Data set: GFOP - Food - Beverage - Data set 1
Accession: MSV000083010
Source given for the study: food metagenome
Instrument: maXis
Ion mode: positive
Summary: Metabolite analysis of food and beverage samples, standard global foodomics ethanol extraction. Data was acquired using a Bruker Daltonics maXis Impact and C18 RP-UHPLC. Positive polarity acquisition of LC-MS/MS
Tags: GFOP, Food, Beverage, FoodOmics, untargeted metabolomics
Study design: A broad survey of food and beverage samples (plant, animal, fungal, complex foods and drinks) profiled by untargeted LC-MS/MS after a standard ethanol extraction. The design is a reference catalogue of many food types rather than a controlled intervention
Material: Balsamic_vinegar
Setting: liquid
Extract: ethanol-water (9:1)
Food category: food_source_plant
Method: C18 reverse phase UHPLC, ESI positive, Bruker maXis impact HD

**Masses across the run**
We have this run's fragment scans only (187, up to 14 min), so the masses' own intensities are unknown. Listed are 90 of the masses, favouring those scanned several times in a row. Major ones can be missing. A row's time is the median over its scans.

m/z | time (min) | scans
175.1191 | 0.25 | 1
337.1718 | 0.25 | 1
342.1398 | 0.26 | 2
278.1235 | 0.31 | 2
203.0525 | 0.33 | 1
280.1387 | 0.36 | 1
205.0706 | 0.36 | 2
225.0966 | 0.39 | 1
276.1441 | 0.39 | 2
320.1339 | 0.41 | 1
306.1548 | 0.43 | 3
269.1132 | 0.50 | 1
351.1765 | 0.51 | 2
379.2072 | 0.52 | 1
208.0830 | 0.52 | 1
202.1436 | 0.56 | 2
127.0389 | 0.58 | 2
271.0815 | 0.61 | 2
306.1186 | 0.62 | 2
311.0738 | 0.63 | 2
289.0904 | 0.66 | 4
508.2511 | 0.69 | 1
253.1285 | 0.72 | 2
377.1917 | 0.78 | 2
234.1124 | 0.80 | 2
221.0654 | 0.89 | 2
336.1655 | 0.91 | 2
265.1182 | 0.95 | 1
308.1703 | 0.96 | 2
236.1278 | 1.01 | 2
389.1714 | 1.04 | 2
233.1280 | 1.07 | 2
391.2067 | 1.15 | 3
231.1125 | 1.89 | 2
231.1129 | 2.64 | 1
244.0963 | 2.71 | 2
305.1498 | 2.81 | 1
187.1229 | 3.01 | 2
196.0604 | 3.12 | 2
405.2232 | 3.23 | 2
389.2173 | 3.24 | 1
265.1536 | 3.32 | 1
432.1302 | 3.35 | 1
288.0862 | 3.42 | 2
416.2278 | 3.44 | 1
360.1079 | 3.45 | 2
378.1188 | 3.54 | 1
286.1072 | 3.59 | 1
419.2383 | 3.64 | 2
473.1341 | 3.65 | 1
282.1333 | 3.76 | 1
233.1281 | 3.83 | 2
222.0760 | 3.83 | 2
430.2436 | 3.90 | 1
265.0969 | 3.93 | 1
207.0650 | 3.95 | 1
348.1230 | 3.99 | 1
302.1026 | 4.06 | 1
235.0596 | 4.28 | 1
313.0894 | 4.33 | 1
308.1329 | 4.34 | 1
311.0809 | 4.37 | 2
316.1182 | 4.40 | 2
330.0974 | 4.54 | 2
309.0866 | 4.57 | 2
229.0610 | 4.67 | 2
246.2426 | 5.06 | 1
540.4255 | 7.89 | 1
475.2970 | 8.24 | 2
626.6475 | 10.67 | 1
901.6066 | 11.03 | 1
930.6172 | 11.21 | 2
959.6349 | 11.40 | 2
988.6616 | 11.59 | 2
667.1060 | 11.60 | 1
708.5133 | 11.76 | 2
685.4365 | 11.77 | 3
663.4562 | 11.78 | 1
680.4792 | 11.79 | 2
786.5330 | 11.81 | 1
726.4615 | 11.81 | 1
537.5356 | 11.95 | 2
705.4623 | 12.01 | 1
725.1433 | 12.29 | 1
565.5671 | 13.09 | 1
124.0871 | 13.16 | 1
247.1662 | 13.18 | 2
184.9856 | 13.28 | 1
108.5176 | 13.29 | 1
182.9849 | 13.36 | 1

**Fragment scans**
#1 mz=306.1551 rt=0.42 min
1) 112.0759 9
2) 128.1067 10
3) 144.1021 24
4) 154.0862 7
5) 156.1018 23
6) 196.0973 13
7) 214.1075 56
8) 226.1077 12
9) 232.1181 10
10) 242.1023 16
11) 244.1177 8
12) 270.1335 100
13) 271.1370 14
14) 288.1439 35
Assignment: C13H24NO7+; most likely C13H23NO7 as [M+H]+. No structure assigned.
Candidates for C13H23NO7 [M+H]+, with the chance of each: CCOC(=O)C1CCCN1CC(=O)C(O)C(O)C(O)CO (in silico) (0.15); CCOC(=O)C1CCCN1CC1(O)OC(CO)C(O)C1O (in silico) (0.03); CCOC(=O)C1CCCN1CC1(O)OCC(O)C(O)C1O (in silico) (0.03); none of these (0.79)
Annotated peaks: 112.0759 C6H10NO+; 128.1067 C7H14NO+; 144.1021 C7H14NO2+; 154.0862 C8H12NO2+; 156.1018 C8H14NO2+; 196.0973 C10H14NO3+; 214.1075 C10H16NO4+ (loss of C3H8O3); 226.1077 C11H16NO4+; 232.1181 C10H18NO5+ (loss of C3H6O2); 242.1023 C11H16NO5+; 244.1177 C11H18NO5+ (loss of C2H6O2); 270.1335 C13H20NO5+ (loss of 2 H2O); 288.1439 C13H22NO6+ (loss of H2O)

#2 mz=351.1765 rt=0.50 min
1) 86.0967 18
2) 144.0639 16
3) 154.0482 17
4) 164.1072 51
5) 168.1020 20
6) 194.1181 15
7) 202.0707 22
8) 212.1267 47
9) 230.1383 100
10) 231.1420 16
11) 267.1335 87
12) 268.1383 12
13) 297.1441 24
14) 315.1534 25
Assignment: C14H27N2O8+; most likely C14H26N2O8 as [M+H]+. No structure assigned.
Candidates for C14H26N2O8 [M+H]+, with the chance of each: CC(C)CC(NCC(=O)C(O)C(O)C(O)CO)C(=O)NCC(=O)O (in silico) (0.10); CCC(C)C(NCC(=O)C(O)C(O)C(O)CO)C(=O)NCC(=O)O (in silico) (0.04); none of these (0.86)
Annotated peaks: 86.0967 C5H12N+; 164.1072 C10H14NO+; 168.1020 C9H14NO2+; 194.1181 C11H16NO2+; 202.0707 C8H12NO5+; 212.1267 C11H18NO3+; 230.1383 C11H20NO4+; 267.1335 C13H19N2O4+; 297.1441 C14H21N2O5+ (loss of 3 H2O); 315.1534 C14H23N2O6+ (loss of 2 H2O)

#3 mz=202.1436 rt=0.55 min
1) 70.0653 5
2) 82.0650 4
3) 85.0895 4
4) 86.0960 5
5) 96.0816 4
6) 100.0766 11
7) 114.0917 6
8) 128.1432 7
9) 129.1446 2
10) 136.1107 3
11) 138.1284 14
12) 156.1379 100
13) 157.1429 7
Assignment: C10H20NO3+; most likely C10H19NO3 as [M+H]+. No structure assigned.
Candidates for C10H19NO3 [M+H]+, with the chance of each: CC(=O)C(C)NC(CC(C)C)C(=O)O (in silico) (0.08); CCC(C)C(NC(C)C(C)=O)C(=O)O (in silico) (0.07); none of these (0.85)
Annotated peaks: 70.0653 C4H8N+; 82.0650 C5H8N+; 86.0960 C5H12N+; 100.0766 C5H10NO+; 114.0917 C6H12NO+ (loss of C4H8O2); 128.1432 C8H18N+ (loss of C2H2O3); 138.1284 C9H16N+ (loss of CH2O2 + H2O); 156.1379 C9H18NO+ (loss of CH2O2)

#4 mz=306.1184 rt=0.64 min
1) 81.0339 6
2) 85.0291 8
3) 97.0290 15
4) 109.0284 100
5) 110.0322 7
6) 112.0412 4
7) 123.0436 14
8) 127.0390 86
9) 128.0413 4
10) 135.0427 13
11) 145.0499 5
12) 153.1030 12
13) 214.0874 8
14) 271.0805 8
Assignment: C12H20NO8+; most likely C12H16O8 as [M+NH4]+. No structure assigned.
Candidates for C12H16O8 [M+NH4]+, with the chance of each: O=Cc1ccc(COC2OC(CO)C(O)C(O)C2O)o1 (0.23); OCc1ccc(C2OCC3OC(O)C(O)C(O)C3O2)o1 (in silico) (0.08); none of these (0.69)
Annotated peaks: 81.0339 C5H5O+; 85.0291 C4H5O2+; 97.0290 C5H5O2+; 109.0284 C6H5O2+; 123.0436 C7H7O2+; 127.0390 C6H7O3+; 145.0499 C6H9O4+; 271.0805 C12H15O7+ (loss of H2O + NH3)

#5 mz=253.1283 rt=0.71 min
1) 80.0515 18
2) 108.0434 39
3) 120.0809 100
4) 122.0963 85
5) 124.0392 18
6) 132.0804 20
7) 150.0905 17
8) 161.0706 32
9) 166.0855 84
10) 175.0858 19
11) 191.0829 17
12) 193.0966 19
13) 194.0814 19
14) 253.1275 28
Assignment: C11H17N4O3+; most likely C11H16N4O3 as [M+H]+. No structure assigned.
Annotated peaks: 120.0809 C8H10N+; 122.0963 C8H12N+; 124.0392 C6H6NO2+; 132.0804 C9H10N+; 150.0905 C9H12NO+; 161.0706 C9H9N2O+ (loss of C2H8N2O2); 166.0855 C9H12NO2+ (loss of C2H5N3O); 175.0858 C10H11N2O+ (loss of CH6N2O2); 193.0966 C10H13N2O2+ (loss of CH4N2O); 194.0814 C10H12NO3+ (loss of CH5N3); 253.1275 C11H17N4O3+ precursor

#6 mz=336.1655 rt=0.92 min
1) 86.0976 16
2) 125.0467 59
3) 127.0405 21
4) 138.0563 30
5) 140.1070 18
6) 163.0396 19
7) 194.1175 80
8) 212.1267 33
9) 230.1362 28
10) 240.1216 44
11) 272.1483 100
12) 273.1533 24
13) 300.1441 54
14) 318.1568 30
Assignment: C14H26NO8+; most likely C14H25NO8 as [M+H]+. No structure assigned. Likely class: Carboxylic acids and derivatives.
Annotated peaks: 125.0467 C6H7NO2+•; 140.1070 C8H14NO+; 163.0396 C9H7O3+; 194.1175 C11H16NO2+; 240.1216 C12H18NO4+; 272.1483 C13H22NO5+ (loss of CH2O2 + H2O); 300.1441 C14H22NO6+ (loss of 2 H2O)

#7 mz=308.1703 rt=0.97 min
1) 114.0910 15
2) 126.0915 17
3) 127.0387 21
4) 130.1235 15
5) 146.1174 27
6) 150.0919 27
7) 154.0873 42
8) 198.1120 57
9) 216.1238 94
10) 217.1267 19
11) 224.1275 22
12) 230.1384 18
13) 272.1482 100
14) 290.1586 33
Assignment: C13H26NO7+; most likely C13H25NO7 as [M+H]+. No structure assigned.
Annotated peaks: 114.0910 C6H12NO+; 126.0915 C7H12NO+; 127.0387 C6H7O3+; 130.1235 C7H16NO+; 146.1174 C7H16NO2+; 150.0919 C9H12NO+; 154.0873 C8H12NO2+; 198.1120 C10H16NO3+; 216.1238 C10H18NO4+ (loss of C3H8O3); 224.1275 C12H18NO3+; 230.1384 C11H20NO4+ (loss of C2H6O3); 272.1482 C13H22NO5+ (loss of 2 H2O); 290.1586 C13H24NO6+ (loss of H2O)

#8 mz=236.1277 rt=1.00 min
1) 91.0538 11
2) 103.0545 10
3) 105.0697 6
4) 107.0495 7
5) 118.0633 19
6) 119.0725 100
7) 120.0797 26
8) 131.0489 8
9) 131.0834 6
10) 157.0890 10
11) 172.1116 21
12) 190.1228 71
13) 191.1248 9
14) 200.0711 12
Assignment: C13H18NO3+; most likely C13H17NO3 as [M+H]+. No structure assigned.
Candidates for C13H17NO3 [M+H]+, with the chance of each: CC(=O)C(C)NC(Cc1ccccc1)C(=O)O (in silico) (0.19); none of these (0.81)
Annotated peaks: 91.0538 C7H7+; 103.0545 C8H7+; 105.0697 C8H9+; 107.0495 C7H7O+; 119.0725 C8H9N+•; 131.0489 C9H7O+; 172.1116 C12H14N+ (loss of CH2O2 + H2O); 190.1228 C12H16NO+ (loss of CH2O2)

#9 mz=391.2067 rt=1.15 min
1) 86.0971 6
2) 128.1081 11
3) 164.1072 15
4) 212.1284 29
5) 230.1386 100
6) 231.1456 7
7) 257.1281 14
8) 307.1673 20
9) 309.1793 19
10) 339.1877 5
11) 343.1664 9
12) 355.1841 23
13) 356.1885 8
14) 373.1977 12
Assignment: C17H31N2O8+; most likely C17H30N2O8 as [M+H]+. No structure assigned. Likely class: Carboxylic acids and derivatives.
Candidates for C17H30N2O8 [M+H]+, with the chance of each: CC(C)CC(NCC(=O)C(O)C(O)C(O)CO)C(=O)N1CCCC1C(=O)O (in silico) (0.17); CCC(C)C(NCC(=O)C(O)C(O)C(O)CO)C(=O)N1CCCC1C(=O)O (in silico) (0.03); none of these (0.80)
Annotated peaks: 86.0971 C5H12N+; 164.1072 C10H14NO+; 212.1284 C11H18NO3+; 230.1386 C11H20NO4+; 257.1281 C15H17N2O2+; 309.1793 C16H25N2O4+; 355.1841 C17H27N2O6+ (loss of 2 H2O); 373.1977 C17H29N2O7+ (loss of H2O)

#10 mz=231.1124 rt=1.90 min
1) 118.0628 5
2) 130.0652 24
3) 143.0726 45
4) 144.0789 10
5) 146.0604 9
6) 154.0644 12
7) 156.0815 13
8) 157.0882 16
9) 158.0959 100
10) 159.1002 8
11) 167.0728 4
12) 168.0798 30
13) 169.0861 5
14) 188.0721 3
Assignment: Neutral formula C13H14N2O2 ([M+H]+); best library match Tetrahydroharman-3-carboxylic acid, SMILES CC1NC(C(=O)O)Cc2c1[nH]c1ccccc21.
Annotated peaks: 130.0652 C9H8N+ indolylmethyl (quinolinium); 143.0726 C10H9N+•; 146.0604 C9H8NO+ (loss of C4H7NO); 154.0644 C11H8N+ (loss of C2H7NO2); 156.0815 C11H10N+ (loss of C2H5NO2); 157.0882 C11H11N+•; 158.0959 C11H12N+ (loss of C2H3NO2); 168.0798 C12H10N+ (loss of CH5NO2)

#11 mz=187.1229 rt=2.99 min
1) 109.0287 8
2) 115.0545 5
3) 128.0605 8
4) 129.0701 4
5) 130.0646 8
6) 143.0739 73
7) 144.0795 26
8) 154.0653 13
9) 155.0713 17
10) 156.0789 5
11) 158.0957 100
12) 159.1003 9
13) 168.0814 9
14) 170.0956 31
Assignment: Tentatively Tetrahydroharman, CC1NCCc2c1[nH]c1ccccc21 (C12H14N2, [M+H]+).
Candidates for C12H14N2 [M+H]+, with the chance of each: Tetrahydroharman, CC1NCCc2c1[nH]c1ccccc21 (0.63); 1-methyl-2,3,4,5-tetrahydro-1H-pyrido[4,3-b]indole, CC1NCCc2[nH]c3ccccc3c21 (0.06); none of these (0.31)
Annotated peaks: 115.0545 C9H7+ (loss of C3H8N2); 129.0701 C10H9+ (loss of C2H6N2); 130.0646 C9H8N+ (loss of C3H7N); 143.0739 C10H9N+•; 158.0957 C11H12N+ (loss of CH3N); 170.0956 C12H12N+ (loss of NH3)

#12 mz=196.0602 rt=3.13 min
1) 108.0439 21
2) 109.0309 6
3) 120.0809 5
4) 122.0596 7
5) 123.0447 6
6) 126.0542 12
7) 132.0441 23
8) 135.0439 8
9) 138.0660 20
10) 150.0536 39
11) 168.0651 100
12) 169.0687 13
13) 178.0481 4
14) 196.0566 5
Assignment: C9H10NO4+; most likely C9H9NO4 as [M+H]+. No structure assigned.
Annotated peaks: 108.0439 C6H6NO+ (loss of C3H4O3); 122.0596 C7H8NO+ (loss of C2H2O3); 123.0447 C7H7O2+ (loss of C2H3NO2); 126.0542 C6H8NO2+ (loss of C3H2O2); 132.0441 C8H6NO+ (loss of CH2O2 + H2O); 135.0439 C8H7O2+ (loss of CH3NO2); 168.0651 C8H10NO3+ (loss of CO)

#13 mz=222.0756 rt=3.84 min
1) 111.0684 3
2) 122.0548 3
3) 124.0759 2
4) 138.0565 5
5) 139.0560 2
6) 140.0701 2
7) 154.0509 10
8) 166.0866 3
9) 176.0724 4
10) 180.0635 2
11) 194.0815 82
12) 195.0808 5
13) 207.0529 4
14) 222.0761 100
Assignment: Level 4: C11H11NO4 | [M+H]+.
Annotated peaks: 154.0509 C7H8NO3+ (loss of C4H4O); 194.0815 C10H12NO3+ (loss of CO); 222.0761 C11H12NO4+ precursor

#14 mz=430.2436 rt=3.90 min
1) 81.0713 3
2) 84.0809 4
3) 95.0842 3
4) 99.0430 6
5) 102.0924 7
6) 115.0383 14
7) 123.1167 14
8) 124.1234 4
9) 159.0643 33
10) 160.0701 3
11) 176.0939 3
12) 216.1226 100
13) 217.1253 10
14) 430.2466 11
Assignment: Likely COC(=O)CCC(=O)OCCN1C(C)(C)CC(OC(=O)CCC(=O)OC)CC1(C)C (C21H35NO8, [M+H]+).
Candidates for C21H35NO8 [M+H]+, with the chance of each: COC(=O)CCC(=O)OCCN1C(C)(C)CC(OC(=O)CCC(=O)OC)CC1(C)C (0.78); none of these (0.22)
Annotated peaks: 115.0383 C5H7O3+ (*C(=O)CCC(=O)OC); 123.1167 C9H15+; 159.0643 C7H11O4+ (*CCOC(=O)CCC(=O)OC); 216.1226 C10H18NO4+; 430.2466 C21H36NO8+ precursor

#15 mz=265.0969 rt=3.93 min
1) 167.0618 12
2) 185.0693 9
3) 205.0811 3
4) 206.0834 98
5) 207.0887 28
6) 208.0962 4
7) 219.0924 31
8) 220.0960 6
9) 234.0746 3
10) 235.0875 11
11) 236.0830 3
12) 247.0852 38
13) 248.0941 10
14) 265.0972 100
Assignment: Likely Perlolyrine, OCc1ccc(-c2nccc3c2[nH]c2ccccc23)o1 (C16H12N2O2, [M+H]+).
Candidates for C16H12N2O2 [M+H]+, with the chance of each: Perlolyrine, OCc1ccc(-c2nccc3c2[nH]c2ccccc23)o1 (0.74); none of these (0.26)
Annotated peaks: 206.0834 C14H10N2+•; 219.0924 C15H11N2+ (loss of CH2O2); 235.0875 C15H11N2O+ (loss of CH2O); 247.0852 C16H11N2O+ (loss of H2O); 248.0941 C16H12N2O+•; 265.0972 C16H13N2O2+ precursor

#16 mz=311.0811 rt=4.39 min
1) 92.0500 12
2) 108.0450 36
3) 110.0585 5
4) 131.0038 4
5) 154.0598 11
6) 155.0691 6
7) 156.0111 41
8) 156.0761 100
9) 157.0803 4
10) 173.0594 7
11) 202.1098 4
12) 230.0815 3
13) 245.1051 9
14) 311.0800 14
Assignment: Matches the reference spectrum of Sulfadimethoxine. Formula C12H14N4O4S, ion [M+H]+, structure COc1cc(NS(=O)(=O)c2ccc(N)cc2)nc(OC)n1. Could also be Sulfadoxine (COc1ncnc(NS(=O)(=O)c2ccc(N)cc2)c1OC).
Annotated peaks: 92.0500 C6H6N+; 108.0450 C6H6NO+; 156.0111 C6H6NO2S+; 156.0761 C6H10N3O2+; 311.0800 C12H15N4O4S+ precursor

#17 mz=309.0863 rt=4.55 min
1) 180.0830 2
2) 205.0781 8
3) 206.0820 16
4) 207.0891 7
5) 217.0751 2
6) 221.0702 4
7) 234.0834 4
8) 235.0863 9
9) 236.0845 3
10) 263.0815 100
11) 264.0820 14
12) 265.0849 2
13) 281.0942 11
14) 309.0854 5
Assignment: Likely Flazin, O=C(O)c1cc2c([nH]c3ccccc32)c(-c2ccc(CO)o2)n1 (C17H12N2O4, [M+H]+).
Candidates for C17H12N2O4 [M+H]+, with the chance of each: Flazin, O=C(O)c1cc2c([nH]c3ccccc32)c(-c2ccc(CO)o2)n1 (0.81); none of these (0.19)
Annotated peaks: 235.0863 C15H11N2O+ (loss of C2H2O3); 263.0815 C16H11N2O2+ (loss of CH2O2); 309.0854 C17H13N2O4+ precursor

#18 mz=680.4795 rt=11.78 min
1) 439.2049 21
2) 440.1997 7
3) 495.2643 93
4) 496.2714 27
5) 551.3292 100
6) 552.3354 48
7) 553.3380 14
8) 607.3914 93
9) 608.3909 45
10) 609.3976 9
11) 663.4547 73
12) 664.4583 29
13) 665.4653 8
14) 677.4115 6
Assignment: Likely Tris(2,4-di-tert-butylphenyl)phosphate, CC(C)(C)c1ccc(OP(=O)(Oc2ccc(C(C)(C)C)cc2C(C)(C)C)Oc2ccc(C(C)(C)C)cc2C(C)(C)C)c(C(C)(C)C)c1 (C42H63O4P, [M+NH4]+).
Candidates for C42H63O4P [M+NH4]+, with the chance of each: Tris(2,4-di-tert-butylphenyl)phosphate, CC(C)(C)c1ccc(OP(=O)(Oc2ccc(C(C)(C)C)cc2C(C)(C)C)Oc2ccc(C(C)(C)C)cc2C(C)(C)C)c(C(C)(C)C)c1 (0.80); none of these (0.20)
Annotated peaks: 439.2049 C26H32O4P+; 440.1997 C25H31NO4P+; 495.2643 C30H40O4P+; 496.2714 C30H41O4P+•; 551.3292 C34H48O4P+; 607.3914 C38H56O4P+ (loss of C4H11N); 663.4547 C42H64O4P+ (loss of NH3)

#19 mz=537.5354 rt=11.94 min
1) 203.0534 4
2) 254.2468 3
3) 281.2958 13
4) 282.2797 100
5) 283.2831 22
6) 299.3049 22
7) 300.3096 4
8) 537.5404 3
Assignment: [M+H]+ of C34H68N2O2; a weak lead is N-[2-(hexadecanoylamino)ethyl]hexadecanamide, CCCCCCCCCCCCCCCC(=O)NCCNC(=O)CCCCCCCCCCCCCCC or something close to it. Likely class: Fatty Acyls.
Annotated peaks: 281.2958 C18H37N2+; 282.2797 C18H36NO+; 299.3049 C18H39N2O+; 537.5404 C34H69N2O2+ precursor

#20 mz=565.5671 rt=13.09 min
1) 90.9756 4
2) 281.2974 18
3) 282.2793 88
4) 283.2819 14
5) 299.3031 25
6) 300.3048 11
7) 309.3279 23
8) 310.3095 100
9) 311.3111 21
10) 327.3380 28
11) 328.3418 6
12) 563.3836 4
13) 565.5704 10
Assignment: [M+H]+ of C36H72N2O2; a weak lead is N-[2-(hexadecanoylamino)ethyl]octadecanamide, CCCCCCCCCCCCCCCCCC(=O)NCCNC(=O)CCCCCCCCCCCCCCC or something close to it.
Annotated peaks: 282.2793 C18H36NO+; 309.3279 C20H41N2+; 310.3095 C20H40NO+; 327.3380 C20H43N2O+; 565.5704 C36H73N2O2+ precursor

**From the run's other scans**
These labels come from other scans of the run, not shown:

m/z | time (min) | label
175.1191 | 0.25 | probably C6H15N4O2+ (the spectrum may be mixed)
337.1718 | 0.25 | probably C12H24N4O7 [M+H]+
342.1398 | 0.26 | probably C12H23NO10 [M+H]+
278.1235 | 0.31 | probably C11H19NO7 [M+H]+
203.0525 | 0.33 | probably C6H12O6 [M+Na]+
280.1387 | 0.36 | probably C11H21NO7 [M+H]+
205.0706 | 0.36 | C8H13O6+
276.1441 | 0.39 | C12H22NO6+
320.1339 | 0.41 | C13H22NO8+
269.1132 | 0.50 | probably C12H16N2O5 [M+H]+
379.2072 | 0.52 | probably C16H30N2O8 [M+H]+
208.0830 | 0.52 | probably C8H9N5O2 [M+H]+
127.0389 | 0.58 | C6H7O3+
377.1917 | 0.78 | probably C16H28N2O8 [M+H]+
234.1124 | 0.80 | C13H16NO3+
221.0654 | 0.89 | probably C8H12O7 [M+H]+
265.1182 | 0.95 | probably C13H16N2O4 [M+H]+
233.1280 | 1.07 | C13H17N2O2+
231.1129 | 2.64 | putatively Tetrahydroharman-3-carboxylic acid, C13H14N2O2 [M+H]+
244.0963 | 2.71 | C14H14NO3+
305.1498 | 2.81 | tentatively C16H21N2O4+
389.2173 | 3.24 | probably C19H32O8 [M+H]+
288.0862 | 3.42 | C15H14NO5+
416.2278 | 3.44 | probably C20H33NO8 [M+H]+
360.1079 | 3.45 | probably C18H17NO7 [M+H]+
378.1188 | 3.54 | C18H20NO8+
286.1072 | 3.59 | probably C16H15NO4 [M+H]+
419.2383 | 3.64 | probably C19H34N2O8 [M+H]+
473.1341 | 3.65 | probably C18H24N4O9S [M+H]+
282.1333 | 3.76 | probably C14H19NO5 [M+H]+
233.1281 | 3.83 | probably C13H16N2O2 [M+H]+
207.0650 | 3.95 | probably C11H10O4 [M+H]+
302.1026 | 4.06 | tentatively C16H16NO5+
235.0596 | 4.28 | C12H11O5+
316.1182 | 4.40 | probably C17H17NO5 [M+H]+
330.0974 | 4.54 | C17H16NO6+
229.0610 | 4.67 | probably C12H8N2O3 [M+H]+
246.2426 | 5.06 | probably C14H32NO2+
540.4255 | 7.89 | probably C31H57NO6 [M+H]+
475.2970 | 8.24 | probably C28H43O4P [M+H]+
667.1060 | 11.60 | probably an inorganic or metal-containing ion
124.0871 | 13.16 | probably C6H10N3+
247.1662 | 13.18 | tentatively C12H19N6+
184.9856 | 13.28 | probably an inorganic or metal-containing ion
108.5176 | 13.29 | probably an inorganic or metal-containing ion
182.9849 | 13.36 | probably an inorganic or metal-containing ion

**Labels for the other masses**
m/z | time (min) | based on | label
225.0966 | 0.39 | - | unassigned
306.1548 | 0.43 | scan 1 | probably C13H23NO7 [M+H]+
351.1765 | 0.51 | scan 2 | probably C14H26N2O8 [M+H]+
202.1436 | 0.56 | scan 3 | probably C10H19NO3 [M+H]+
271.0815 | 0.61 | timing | probably [M+H-H2O]+ of the molecule that gives 306.1186 (C12H16O8)
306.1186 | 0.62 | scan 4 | probably C12H16O8 [M+NH4]+
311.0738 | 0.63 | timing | probably [M+Na]+ of the molecule that gives 306.1186 (C12H16O8)
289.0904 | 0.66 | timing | probably [M+H]+ of the molecule that gives 306.1186 (C12H16O8)
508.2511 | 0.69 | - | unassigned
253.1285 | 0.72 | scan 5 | probably C11H16N4O3 [M+H]+
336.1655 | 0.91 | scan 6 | probably C14H25NO8 [M+H]+
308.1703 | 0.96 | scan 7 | probably C13H25NO7 [M+H]+
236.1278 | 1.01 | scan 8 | probably C13H17NO3 [M+H]+
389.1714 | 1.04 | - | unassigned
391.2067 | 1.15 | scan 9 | probably C17H30N2O8 [M+H]+
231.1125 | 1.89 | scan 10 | putatively Tetrahydroharman-3-carboxylic acid, C13H14N2O2 [M+H]+
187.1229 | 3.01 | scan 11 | tentatively Tetrahydroharman, C12H14N2 [M+H]+
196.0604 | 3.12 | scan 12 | probably C9H9NO4 [M+H]+
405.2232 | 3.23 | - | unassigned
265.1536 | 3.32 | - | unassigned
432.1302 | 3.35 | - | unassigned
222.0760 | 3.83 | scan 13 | probably C11H11NO4 [M+H]+
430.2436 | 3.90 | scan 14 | likely COC(=O)CCC(=O)OCCN1C(C)(C)CC(OC(=O)CCC(=O)OC)CC1(C)C, C21H35NO8 [M+H]+, usually a lab contaminant
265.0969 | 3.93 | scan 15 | likely Perlolyrine, C16H12N2O2 [M+H]+
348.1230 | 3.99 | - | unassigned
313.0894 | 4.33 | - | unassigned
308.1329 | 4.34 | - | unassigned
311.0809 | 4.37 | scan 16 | putatively Sulfadimethoxine or an isomer, C12H14N4O4S [M+H]+, often an added standard
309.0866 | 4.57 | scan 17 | likely Flazin, C17H12N2O4 [M+H]+
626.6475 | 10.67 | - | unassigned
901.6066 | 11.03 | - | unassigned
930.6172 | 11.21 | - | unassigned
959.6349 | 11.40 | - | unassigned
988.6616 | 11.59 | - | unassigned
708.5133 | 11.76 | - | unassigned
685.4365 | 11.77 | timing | probably [M+Na]+ of the molecule that gives 680.4792 (likely Tris(2,4-di-tert-butylphenyl)phosphate), usually a lab contaminant
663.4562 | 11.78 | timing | probably [M+H]+ of the molecule that gives 680.4792 (likely Tris(2,4-di-tert-butylphenyl)phosphate), usually a lab contaminant
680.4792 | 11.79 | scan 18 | likely Tris(2,4-di-tert-butylphenyl)phosphate, C42H63O4P [M+NH4]+, usually a lab contaminant
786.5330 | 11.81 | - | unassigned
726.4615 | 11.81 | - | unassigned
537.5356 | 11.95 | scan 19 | tentatively N-[2-(hexadecanoylamino)ethyl]hexadecanamide or an isomer, C34H68N2O2 [M+H]+, usually a lab contaminant
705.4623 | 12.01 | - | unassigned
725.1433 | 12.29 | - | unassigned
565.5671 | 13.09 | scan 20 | tentatively N-[2-(hexadecanoylamino)ethyl]octadecanamide or an isomer, C36H72N2O2 [M+H]+, usually a lab contaminant

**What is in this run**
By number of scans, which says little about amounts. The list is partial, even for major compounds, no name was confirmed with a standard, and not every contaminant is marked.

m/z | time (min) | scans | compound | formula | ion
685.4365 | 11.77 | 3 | likely Tris(2,4-di-tert-butylphenyl)phosphate, usually a lab contaminant | C42H63O4P | probably [M+Na]+
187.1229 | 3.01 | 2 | tentatively Tetrahydroharman | C12H14N2 | [M+H]+
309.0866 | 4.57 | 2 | likely Flazin | C17H12N2O4 | [M+H]+
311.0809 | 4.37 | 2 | putatively Sulfadimethoxine or an isomer, often an added standard | C12H14N4O4S | [M+H]+
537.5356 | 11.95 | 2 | tentatively N-[2-(hexadecanoylamino)ethyl]hexadecanamide or an isomer, usually a lab contaminant | C34H68N2O2 | [M+H]+
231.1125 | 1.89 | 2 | putatively Tetrahydroharman-3-carboxylic acid | C13H14N2O2 | [M+H]+
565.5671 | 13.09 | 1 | tentatively N-[2-(hexadecanoylamino)ethyl]octadecanamide or an isomer, usually a lab contaminant | C36H72N2O2 | [M+H]+
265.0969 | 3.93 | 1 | likely Perlolyrine | C16H12N2O2 | [M+H]+
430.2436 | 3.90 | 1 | likely COC(=O)CCC(=O)OCCN1C(C)(C)CC(OC(=O)CCC(=O)OC)CC1(C)C, usually a lab contaminant | C21H35NO8 | [M+H]+